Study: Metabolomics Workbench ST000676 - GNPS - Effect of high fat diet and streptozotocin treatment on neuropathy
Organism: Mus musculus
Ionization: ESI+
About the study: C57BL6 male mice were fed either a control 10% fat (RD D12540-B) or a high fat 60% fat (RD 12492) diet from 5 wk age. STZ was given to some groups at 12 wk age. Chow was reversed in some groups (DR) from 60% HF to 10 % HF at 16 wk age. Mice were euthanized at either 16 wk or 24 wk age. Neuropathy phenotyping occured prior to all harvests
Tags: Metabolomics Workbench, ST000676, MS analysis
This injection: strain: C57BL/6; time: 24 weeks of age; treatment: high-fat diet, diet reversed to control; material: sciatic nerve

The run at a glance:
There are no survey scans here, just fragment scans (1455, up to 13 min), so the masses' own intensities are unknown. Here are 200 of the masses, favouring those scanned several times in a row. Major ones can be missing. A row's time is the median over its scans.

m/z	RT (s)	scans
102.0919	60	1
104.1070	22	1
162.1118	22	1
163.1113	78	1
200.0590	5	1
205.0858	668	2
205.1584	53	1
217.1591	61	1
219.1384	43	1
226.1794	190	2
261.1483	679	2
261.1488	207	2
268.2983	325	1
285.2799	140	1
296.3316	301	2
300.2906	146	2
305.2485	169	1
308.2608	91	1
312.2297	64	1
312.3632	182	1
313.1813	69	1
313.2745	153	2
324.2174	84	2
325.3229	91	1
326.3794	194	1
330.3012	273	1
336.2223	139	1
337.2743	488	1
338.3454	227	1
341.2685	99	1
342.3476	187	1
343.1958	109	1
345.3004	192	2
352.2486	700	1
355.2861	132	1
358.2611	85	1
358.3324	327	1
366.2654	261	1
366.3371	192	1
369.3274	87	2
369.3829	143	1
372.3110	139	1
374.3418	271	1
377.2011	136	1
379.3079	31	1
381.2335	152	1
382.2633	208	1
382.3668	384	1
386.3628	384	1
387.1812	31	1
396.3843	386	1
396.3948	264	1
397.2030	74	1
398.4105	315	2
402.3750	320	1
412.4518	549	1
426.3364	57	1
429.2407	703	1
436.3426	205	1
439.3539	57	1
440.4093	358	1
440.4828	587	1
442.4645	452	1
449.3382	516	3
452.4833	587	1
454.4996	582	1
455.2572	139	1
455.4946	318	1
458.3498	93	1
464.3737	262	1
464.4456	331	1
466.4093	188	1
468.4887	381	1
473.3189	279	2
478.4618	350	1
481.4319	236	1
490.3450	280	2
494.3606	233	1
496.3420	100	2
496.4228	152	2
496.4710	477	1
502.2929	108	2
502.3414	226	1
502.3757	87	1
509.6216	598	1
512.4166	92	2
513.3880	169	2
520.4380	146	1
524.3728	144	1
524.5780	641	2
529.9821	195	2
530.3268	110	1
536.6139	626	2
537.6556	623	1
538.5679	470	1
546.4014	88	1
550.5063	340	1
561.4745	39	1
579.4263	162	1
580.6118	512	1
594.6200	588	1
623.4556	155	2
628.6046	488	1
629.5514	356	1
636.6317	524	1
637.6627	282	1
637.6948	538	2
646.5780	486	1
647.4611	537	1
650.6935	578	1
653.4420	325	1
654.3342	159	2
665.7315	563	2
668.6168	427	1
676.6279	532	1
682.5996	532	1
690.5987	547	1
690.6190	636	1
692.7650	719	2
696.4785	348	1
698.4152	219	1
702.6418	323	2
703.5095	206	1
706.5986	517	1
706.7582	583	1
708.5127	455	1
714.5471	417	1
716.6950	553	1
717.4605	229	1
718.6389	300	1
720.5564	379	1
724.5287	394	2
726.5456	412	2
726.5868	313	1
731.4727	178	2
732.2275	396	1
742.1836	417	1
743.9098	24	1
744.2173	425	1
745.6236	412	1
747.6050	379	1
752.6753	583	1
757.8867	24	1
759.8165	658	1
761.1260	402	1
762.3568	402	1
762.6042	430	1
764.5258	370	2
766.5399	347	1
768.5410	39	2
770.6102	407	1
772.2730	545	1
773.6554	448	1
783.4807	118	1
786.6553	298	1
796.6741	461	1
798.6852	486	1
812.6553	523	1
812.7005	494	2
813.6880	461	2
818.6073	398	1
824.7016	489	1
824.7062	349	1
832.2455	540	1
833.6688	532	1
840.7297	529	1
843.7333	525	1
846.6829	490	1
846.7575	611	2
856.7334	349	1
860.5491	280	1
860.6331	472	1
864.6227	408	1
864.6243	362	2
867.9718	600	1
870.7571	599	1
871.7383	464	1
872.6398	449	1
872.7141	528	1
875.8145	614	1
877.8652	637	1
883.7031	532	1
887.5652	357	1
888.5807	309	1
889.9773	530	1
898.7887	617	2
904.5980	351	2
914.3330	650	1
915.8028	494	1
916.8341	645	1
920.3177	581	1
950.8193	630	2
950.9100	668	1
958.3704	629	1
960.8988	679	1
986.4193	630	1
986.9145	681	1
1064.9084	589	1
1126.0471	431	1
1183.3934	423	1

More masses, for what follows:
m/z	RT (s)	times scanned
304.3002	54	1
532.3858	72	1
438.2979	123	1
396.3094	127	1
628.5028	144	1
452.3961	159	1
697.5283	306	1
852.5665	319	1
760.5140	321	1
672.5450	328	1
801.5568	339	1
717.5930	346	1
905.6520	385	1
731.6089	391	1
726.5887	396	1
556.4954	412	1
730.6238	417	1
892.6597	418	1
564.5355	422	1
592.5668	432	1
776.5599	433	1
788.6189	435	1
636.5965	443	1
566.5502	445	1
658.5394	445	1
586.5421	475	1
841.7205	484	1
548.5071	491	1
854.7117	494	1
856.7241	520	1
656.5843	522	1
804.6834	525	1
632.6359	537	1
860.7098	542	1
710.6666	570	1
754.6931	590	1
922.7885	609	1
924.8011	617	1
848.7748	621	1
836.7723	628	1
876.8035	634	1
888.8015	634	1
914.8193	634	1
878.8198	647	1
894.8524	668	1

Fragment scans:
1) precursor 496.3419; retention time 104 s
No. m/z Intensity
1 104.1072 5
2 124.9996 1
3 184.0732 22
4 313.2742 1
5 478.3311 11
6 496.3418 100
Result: Level 3: LPC 16:0 | C24H50NO7P | [M+H]+.

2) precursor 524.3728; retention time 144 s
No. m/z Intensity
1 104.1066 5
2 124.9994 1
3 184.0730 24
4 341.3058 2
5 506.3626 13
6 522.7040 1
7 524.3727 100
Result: lysophosphatidylcholine; LPC 18:0; C26H54NO7P; [M+H]+. Branching and the place of the chain on the backbone are not determined.

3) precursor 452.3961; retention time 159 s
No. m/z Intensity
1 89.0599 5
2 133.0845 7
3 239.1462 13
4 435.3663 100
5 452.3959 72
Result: Mass differences fit NH3 to 435.3663. Tentatively CCCCCCCCCCCCCCOCCOCCOCCOCCOCCO or a related isomer (C24H50O6, [M+NH4]+). Confidence 0.64.

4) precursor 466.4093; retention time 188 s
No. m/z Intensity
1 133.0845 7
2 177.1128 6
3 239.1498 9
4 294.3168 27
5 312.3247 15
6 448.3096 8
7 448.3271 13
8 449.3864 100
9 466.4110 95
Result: Tentatively CCCCCCCCCCCCCCCOCCOCCOCCOCCOCCO or a related isomer (C25H52O6, [M+NH4]+). Confidence 0.54.

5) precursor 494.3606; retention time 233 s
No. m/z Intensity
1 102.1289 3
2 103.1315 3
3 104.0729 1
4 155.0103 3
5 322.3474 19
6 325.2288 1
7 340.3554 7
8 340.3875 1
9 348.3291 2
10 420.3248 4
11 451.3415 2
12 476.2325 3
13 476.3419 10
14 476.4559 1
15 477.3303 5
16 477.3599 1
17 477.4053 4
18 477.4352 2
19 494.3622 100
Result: Mass differences fit NH3 to 477.3303. Likely the lipid LPE O-20:1 (C25H52NO6P, [M+H]+). A better scan would help confirm this. Confidence 0.78.

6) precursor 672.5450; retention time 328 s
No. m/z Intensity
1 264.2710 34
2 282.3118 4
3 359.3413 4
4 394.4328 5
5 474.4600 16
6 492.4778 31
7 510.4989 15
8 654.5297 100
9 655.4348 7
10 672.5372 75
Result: [M+H]+ of HexCer 18:1;O2/14:0, C38H73NO8 (rule-based lipid annotation).

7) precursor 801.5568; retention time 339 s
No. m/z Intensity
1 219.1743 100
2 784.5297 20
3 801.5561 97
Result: Mass differences fit NH3 to 784.5297. Tentatively Irganox 3114, CC(C)(C)c1cc(Cn2c(=O)n(Cc3cc(C(C)(C)C)c(O)c(C(C)(C)C)c3)c(=O)n(Cc3cc(C(C)(C)C)c(O)c(C(C)(C)C)c3)c2=O)cc(C(C)(C)C)c1O (C48H69N3O6, [M+NH4]+). Confidence 0.65. Class: Benzene and substituted derivatives.
Possible structures for C48H69N3O6 [M+NH4]+ (probability):
  Irganox 3114, CC(C)(C)c1cc(Cn2c(=O)n(Cc3cc(C(C)(C)C)c(O)c(C(C)(C)C)c3)c(=O)n(Cc3cc(C(C)(C)C)c(O)c(C(C)(C)C)c3)c2=O)cc(C(C)(C)C)c1O (0.65)
  none of these (0.35)

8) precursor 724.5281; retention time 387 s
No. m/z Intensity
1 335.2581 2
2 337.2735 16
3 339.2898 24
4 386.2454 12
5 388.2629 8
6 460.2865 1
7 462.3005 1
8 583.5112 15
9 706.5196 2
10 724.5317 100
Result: A weak lead: PE O-36:5, C41H74NO7P, [M+H]+. Confidence 0.64.

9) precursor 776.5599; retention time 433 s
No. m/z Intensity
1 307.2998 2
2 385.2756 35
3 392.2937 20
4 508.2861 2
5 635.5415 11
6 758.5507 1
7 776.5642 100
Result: Mass differences fit C2H8NO4P to 635.5415. A weak lead: PE O-40:7, C45H78NO7P, [M+H]+. Confidence 0.51.

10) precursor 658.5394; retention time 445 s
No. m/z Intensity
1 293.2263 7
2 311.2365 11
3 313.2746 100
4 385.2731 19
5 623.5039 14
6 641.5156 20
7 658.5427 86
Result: diacylglycerol; DG 16:0_22:6; C41H68O5; [M+NH4]+.

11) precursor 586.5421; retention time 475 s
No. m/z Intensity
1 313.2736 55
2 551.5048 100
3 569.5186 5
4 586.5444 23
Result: [M+NH4]+ of DG 16:0_16:0, C35H68O5 (rule-based lipid annotation).

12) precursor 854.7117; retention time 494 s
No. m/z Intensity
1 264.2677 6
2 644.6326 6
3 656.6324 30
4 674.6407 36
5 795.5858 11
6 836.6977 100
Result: Mass differences fit H2O to 836.6977. A weak lead: HexCer 44:2;O3, C50H95NO9, [M+H]+. Confidence 0.51.

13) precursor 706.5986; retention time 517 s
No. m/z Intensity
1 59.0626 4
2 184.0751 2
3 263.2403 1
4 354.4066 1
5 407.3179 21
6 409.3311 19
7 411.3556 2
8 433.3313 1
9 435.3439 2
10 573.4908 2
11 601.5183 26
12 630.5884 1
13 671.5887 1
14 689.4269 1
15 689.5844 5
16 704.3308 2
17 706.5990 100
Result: Level 3: TG 40:3 | C43H76O6 | [M+NH4]+. Only the total of carbons and double bonds is known.

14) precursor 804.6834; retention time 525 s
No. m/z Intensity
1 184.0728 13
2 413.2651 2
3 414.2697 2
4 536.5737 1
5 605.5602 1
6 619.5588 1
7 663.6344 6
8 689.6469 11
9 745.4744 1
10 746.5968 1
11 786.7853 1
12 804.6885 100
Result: Lipid: PC O-38:0 (C46H94NO7P, [M+H]+).

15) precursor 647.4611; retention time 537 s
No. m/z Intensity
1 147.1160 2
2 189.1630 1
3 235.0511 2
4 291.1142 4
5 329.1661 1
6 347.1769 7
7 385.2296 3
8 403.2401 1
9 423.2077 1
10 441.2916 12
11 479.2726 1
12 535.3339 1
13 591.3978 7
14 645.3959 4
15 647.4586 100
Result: Mass differences fit C4H8 to 591.3978. Tentatively Irgafos 168, CC(C)(C)c1ccc(OP(Oc2ccc(C(C)(C)C)cc2C(C)(C)C)Oc2ccc(C(C)(C)C)cc2C(C)(C)C)c(C(C)(C)C)c1 (C42H63O3P, [M+H]+). Confidence 0.60.
Possible structures for C42H63O3P [M+H]+ (probability):
  Irgafos 168, CC(C)(C)c1ccc(OP(Oc2ccc(C(C)(C)C)cc2C(C)(C)C)Oc2ccc(C(C)(C)C)cc2C(C)(C)C)c(C(C)(C)C)c1 (0.60)
  tris(3,5-ditert-butylphenyl) phosphite, CC(C)(C)c1cc(OP(Oc2cc(C(C)(C)C)cc(C(C)(C)C)c2)Oc2cc(C(C)(C)C)cc(C(C)(C)C)c2)cc(C(C)(C)C)c1 (0.04)
  none of these (0.36)

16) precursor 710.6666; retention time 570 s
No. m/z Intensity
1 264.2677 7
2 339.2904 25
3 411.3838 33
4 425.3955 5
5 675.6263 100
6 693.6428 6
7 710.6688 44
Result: The fragments point to diacylglycerol: DG 18:1_23:0, C44H84O5, [M+NH4]+. Chain lengths come from the fragments; sn-positions and double-bond positions are open.

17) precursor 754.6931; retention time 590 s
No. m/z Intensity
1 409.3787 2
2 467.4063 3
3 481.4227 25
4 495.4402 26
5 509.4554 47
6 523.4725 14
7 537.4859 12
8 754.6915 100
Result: Lipid: TG 43:0 (C46H88O6, [M+NH4]+). Only the total of carbons and double bonds is known.

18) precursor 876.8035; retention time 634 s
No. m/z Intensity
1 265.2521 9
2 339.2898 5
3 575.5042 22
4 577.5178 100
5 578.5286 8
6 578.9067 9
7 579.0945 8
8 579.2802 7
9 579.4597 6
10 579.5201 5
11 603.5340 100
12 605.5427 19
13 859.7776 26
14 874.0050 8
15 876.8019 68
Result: Level 3: TG 52:2 | C55H102O6 | [M+NH4]+.

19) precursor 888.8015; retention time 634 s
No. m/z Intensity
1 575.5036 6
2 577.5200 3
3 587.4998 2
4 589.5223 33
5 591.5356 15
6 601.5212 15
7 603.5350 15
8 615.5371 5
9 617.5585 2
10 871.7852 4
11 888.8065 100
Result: [M+NH4]+ of TG 53:3, C56H102O6 (rule-based lipid annotation). Only the total of carbons and double bonds is known.

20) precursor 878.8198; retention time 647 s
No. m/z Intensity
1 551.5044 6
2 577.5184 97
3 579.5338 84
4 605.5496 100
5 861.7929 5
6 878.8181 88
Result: Level 3: TG 52:1 | C55H104O6 | [M+NH4]+.

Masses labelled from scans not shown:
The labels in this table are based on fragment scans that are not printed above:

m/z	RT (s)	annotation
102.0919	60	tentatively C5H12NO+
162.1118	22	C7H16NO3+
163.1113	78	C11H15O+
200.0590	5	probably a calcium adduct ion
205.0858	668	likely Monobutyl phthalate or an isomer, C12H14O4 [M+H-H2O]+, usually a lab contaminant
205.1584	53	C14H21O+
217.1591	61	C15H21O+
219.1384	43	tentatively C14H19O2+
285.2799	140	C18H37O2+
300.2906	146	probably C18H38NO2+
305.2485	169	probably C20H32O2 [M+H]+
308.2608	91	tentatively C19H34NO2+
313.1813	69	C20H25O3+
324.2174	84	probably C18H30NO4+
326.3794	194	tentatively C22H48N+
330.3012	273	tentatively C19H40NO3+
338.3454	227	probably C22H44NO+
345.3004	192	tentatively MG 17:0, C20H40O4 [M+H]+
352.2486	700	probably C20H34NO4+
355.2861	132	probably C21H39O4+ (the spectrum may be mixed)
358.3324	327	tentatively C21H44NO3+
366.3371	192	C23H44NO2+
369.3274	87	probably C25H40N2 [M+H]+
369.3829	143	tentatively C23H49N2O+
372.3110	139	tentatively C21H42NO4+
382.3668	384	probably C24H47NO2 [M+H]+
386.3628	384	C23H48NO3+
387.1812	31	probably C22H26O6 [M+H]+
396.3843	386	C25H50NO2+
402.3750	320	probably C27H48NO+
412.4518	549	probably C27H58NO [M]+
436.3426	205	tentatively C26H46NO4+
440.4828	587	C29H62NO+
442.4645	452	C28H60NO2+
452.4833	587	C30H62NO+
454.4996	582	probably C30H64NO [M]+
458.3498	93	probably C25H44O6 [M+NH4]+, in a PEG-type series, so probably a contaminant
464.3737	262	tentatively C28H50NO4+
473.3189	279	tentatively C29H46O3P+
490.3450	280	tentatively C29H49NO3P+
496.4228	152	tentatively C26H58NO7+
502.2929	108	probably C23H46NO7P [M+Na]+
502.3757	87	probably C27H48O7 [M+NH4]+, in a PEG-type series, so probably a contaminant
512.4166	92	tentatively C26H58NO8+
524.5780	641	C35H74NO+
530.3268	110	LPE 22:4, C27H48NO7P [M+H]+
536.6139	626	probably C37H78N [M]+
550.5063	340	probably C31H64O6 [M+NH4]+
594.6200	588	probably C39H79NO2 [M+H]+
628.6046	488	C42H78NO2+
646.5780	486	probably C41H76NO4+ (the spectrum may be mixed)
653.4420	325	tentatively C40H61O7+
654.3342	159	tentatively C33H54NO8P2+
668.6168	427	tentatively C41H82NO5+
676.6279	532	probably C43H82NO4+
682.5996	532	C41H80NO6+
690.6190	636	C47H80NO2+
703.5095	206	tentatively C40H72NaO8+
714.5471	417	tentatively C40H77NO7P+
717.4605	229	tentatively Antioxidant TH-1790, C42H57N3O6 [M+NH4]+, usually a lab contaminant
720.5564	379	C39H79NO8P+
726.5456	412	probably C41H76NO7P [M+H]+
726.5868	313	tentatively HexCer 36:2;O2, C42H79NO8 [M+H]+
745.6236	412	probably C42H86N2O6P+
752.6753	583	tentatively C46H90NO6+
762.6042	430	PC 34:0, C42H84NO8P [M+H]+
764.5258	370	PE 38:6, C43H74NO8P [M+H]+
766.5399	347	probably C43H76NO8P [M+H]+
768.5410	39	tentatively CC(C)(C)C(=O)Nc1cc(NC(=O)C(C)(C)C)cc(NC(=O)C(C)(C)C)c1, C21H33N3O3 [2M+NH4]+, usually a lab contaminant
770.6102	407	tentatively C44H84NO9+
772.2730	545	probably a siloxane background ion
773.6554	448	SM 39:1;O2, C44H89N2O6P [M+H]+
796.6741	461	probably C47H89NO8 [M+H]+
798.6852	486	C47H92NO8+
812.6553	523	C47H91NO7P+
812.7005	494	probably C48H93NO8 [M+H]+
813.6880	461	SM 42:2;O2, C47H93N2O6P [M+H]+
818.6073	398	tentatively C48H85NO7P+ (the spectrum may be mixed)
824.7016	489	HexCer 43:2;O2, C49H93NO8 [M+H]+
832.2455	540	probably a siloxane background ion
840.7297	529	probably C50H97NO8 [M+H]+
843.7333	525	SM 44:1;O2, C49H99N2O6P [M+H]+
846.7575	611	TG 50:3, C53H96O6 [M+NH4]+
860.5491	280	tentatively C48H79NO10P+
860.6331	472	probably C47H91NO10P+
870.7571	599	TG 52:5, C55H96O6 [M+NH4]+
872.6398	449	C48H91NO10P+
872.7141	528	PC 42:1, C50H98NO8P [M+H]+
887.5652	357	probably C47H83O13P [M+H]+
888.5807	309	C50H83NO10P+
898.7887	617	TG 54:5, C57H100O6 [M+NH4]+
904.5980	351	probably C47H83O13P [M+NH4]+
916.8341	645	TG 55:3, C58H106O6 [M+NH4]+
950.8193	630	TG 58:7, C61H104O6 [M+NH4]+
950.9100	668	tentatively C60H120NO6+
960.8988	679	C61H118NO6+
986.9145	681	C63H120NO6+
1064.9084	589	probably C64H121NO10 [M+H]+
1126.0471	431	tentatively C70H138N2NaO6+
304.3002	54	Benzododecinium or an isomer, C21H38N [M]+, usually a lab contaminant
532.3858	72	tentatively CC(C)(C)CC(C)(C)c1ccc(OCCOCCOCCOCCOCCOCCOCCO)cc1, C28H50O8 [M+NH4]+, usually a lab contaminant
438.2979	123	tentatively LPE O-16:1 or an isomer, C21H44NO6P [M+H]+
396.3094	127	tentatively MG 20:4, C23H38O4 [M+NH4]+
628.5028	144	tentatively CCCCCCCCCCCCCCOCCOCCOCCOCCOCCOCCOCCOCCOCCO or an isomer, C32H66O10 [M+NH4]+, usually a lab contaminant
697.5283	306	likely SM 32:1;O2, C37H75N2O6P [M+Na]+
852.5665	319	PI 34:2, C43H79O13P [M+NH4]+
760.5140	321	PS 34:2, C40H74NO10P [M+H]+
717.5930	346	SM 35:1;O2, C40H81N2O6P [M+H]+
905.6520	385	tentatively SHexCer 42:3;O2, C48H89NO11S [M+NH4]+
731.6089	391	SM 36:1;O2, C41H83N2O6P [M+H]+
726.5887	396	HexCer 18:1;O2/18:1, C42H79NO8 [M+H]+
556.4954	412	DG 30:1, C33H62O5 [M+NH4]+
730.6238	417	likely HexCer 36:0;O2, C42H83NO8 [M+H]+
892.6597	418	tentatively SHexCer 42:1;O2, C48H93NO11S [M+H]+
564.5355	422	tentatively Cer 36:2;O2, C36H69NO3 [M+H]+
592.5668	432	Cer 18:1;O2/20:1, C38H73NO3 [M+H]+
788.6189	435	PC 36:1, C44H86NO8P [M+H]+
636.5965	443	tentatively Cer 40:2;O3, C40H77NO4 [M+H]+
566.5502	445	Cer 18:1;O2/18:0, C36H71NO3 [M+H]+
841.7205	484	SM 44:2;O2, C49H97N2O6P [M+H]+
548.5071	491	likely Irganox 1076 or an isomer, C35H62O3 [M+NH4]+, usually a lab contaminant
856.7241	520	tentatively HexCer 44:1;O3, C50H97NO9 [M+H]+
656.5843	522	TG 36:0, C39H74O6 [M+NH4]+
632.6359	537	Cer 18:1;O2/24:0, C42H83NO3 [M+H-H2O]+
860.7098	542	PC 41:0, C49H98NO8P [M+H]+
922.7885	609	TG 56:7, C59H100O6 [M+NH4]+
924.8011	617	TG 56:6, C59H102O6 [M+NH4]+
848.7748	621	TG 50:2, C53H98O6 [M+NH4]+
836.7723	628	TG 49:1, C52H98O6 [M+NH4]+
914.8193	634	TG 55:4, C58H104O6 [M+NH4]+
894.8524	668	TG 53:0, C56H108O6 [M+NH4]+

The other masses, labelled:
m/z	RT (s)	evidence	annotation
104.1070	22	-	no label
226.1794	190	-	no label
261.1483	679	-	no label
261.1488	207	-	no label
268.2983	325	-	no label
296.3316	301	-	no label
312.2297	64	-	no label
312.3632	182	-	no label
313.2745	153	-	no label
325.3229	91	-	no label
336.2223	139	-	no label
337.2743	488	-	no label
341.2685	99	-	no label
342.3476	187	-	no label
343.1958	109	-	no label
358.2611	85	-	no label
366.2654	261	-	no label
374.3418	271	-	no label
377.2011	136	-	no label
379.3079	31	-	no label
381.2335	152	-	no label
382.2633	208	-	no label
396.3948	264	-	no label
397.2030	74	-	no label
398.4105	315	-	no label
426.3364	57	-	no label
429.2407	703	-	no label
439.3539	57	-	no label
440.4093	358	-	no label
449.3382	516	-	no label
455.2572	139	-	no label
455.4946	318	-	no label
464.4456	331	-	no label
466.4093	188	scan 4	tentatively CCCCCCCCCCCCCCCOCCOCCOCCOCCOCCO or an isomer, C25H52O6 [M+NH4]+, usually a lab contaminant
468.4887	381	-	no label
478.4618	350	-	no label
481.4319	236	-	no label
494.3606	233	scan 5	likely LPE O-20:1, C25H52NO6P [M+H]+
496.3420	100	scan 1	LPC 16:0, C24H50NO7P [M+H]+
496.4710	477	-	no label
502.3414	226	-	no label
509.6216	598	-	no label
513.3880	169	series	probably a PEG-type polymer or detergent, in a series 44.026 Da apart in neutral mass
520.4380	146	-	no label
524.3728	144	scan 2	LPC 18:0, C26H54NO7P [M+H]+
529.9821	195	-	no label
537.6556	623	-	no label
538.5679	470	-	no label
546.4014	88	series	probably a PEG-type polymer or detergent, in a series 44.026 Da apart in neutral mass
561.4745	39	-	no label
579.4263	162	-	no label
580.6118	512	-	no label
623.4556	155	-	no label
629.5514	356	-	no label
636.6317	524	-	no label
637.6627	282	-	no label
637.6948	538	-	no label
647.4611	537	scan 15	tentatively Irgafos 168, C42H63O3P [M+H]+, usually a lab contaminant
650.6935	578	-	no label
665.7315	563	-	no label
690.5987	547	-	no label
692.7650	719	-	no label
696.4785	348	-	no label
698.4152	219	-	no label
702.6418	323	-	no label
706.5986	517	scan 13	TG 40:3, C43H76O6 [M+NH4]+
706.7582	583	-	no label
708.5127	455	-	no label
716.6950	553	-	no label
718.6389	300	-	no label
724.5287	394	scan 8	tentatively PE O-36:5, C41H74NO7P [M+H]+
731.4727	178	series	probably a PEG-type polymer or detergent, in a series 44.026 Da apart in neutral mass
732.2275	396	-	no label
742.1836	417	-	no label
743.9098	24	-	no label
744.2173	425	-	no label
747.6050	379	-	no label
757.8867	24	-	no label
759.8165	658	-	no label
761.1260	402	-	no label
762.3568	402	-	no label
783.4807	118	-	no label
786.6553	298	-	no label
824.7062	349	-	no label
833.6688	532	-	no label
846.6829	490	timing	probably [M+Na]+ of the molecule that gives 824.7016 (HexCer 43:2;O2)
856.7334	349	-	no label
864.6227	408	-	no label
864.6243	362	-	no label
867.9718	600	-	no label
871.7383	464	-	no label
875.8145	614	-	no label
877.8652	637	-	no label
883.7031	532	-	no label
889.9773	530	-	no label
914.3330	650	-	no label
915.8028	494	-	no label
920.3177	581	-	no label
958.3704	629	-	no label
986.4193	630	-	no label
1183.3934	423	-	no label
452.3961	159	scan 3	tentatively CCCCCCCCCCCCCCOCCOCCOCCOCCOCCO or an isomer, C24H50O6 [M+NH4]+, usually a lab contaminant
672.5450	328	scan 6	HexCer 18:1;O2/14:0, C38H73NO8 [M+H]+
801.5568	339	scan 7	tentatively Irganox 3114, C48H69N3O6 [M+NH4]+, usually a lab contaminant
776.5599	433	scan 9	tentatively PE O-40:7, C45H78NO7P [M+H]+
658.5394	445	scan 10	DG 16:0_22:6, C41H68O5 [M+NH4]+
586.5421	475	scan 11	DG 16:0_16:0, C35H68O5 [M+NH4]+
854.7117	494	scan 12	tentatively HexCer 44:2;O3, C50H95NO9 [M+H]+
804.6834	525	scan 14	PC O-38:0, C46H94NO7P [M+H]+
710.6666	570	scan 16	DG 18:1_23:0, C44H84O5 [M+NH4]+
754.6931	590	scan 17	TG 43:0, C46H88O6 [M+NH4]+
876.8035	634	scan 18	TG 52:2, C55H102O6 [M+NH4]+
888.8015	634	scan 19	TG 53:3, C56H102O6 [M+NH4]+
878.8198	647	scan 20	TG 52:1, C55H104O6 [M+NH4]+

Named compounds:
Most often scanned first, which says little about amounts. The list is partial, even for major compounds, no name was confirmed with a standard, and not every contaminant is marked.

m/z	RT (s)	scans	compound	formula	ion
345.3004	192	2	tentatively MG 17:0	C20H40O4	[M+H]+
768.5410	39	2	tentatively CC(C)(C)C(=O)Nc1cc(NC(=O)C(C)(C)C)cc(NC(=O)C(C)(C)C)c1, usually a lab contaminant	C21H33N3O3	[2M+NH4]+
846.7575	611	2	TG 50:3	C53H96O6	[M+NH4]+
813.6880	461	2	SM 42:2;O2	C47H93N2O6P	[M+H]+
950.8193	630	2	TG 58:7	C61H104O6	[M+NH4]+
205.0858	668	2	likely Monobutyl phthalate or an isomer, usually a lab contaminant	C12H14O4	[M+H-H2O]+
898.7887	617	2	TG 54:5	C57H100O6	[M+NH4]+
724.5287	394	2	tentatively PE O-36:5	C41H74NO7P	[M+H]+
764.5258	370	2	PE 38:6	C43H74NO8P	[M+H]+
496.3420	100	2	LPC 16:0	C24H50NO7P	[M+H]+
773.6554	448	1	SM 39:1;O2	C44H89N2O6P	[M+H]+
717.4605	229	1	tentatively Antioxidant TH-1790, usually a lab contaminant	C42H57N3O6	[M+NH4]+
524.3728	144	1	LPC 18:0	C26H54NO7P	[M+H]+
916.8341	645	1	TG 55:3	C58H106O6	[M+NH4]+
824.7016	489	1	HexCer 43:2;O2	C49H93NO8	[M+H]+
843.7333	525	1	SM 44:1;O2	C49H99N2O6P	[M+H]+
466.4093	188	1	tentatively CCCCCCCCCCCCCCCOCCOCCOCCOCCOCCO or an isomer, usually a lab contaminant	C25H52O6	[M+NH4]+
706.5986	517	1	TG 40:3	C43H76O6	[M+NH4]+
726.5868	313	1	tentatively HexCer 36:2;O2	C42H79NO8	[M+H]+
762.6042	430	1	PC 34:0	C42H84NO8P	[M+H]+
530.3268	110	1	LPE 22:4	C27H48NO7P	[M+H]+
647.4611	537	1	tentatively Irgafos 168, usually a lab contaminant	C42H63O3P	[M+H]+
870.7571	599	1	TG 52:5	C55H96O6	[M+NH4]+
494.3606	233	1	likely LPE O-20:1	C25H52NO6P	[M+H]+
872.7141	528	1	PC 42:1	C50H98NO8P	[M+H]+
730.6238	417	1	likely HexCer 36:0;O2	C42H83NO8	[M+H]+
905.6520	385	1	tentatively SHexCer 42:3;O2	C48H89NO11S	[M+NH4]+
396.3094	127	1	tentatively MG 20:4	C23H38O4	[M+NH4]+
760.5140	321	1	PS 34:2	C40H74NO10P	[M+H]+
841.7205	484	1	SM 44:2;O2	C49H97N2O6P	[M+H]+
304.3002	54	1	Benzododecinium or an isomer, usually a lab contaminant	C21H38N	[M]+
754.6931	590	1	TG 43:0	C46H88O6	[M+NH4]+
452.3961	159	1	tentatively CCCCCCCCCCCCCCOCCOCCOCCOCCOCCO or an isomer, usually a lab contaminant	C24H50O6	[M+NH4]+
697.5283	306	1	likely SM 32:1;O2	C37H75N2O6P	[M+Na]+
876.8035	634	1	TG 52:2	C55H102O6	[M+NH4]+
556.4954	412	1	DG 30:1	C33H62O5	[M+NH4]+
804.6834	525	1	PC O-38:0	C46H94NO7P	[M+H]+
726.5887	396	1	HexCer 18:1;O2/18:1	C42H79NO8	[M+H]+
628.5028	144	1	tentatively CCCCCCCCCCCCCCOCCOCCOCCOCCOCCOCCOCCOCCOCCO or an isomer, usually a lab contaminant	C32H66O10	[M+NH4]+
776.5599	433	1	tentatively PE O-40:7	C45H78NO7P	[M+H]+
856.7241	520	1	tentatively HexCer 44:1;O3	C50H97NO9	[M+H]+
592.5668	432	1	Cer 18:1;O2/20:1	C38H73NO3	[M+H]+
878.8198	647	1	TG 52:1	C55H104O6	[M+NH4]+
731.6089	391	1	SM 36:1;O2	C41H83N2O6P	[M+H]+
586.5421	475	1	DG 16:0_16:0	C35H68O5	[M+NH4]+
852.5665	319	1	PI 34:2	C43H79O13P	[M+NH4]+
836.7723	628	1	TG 49:1	C52H98O6	[M+NH4]+
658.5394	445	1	DG 16:0_22:6	C41H68O5	[M+NH4]+
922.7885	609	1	TG 56:7	C59H100O6	[M+NH4]+
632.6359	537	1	Cer 18:1;O2/24:0	C42H83NO3	[M+H-H2O]+
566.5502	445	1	Cer 18:1;O2/18:0	C36H71NO3	[M+H]+
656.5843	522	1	TG 36:0	C39H74O6	[M+NH4]+
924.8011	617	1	TG 56:6	C59H102O6	[M+NH4]+
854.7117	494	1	tentatively HexCer 44:2;O3	C50H95NO9	[M+H]+
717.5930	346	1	SM 35:1;O2	C40H81N2O6P	[M+H]+
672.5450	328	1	HexCer 18:1;O2/14:0	C38H73NO8	[M+H]+
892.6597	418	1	tentatively SHexCer 42:1;O2	C48H93NO11S	[M+H]+
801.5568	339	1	tentatively Irganox 3114, usually a lab contaminant	C48H69N3O6	[M+NH4]+
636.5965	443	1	tentatively Cer 40:2;O3	C40H77NO4	[M+H]+
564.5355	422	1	tentatively Cer 36:2;O2	C36H69NO3	[M+H]+
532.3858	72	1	tentatively CC(C)(C)CC(C)(C)c1ccc(OCCOCCOCCOCCOCCOCCOCCO)cc1, usually a lab contaminant	C28H50O8	[M+NH4]+
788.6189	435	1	PC 36:1	C44H86NO8P	[M+H]+
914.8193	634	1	TG 55:4	C58H104O6	[M+NH4]+
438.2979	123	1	tentatively LPE O-16:1 or an isomer	C21H44NO6P	[M+H]+
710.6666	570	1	DG 18:1_23:0	C44H84O5	[M+NH4]+
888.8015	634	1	TG 53:3	C56H102O6	[M+NH4]+
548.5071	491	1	likely Irganox 1076 or an isomer, usually a lab contaminant	C35H62O3	[M+NH4]+
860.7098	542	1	PC 41:0	C49H98NO8P	[M+H]+
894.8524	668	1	TG 53:0	C56H108O6	[M+NH4]+
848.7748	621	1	TG 50:2	C53H98O6	[M+NH4]+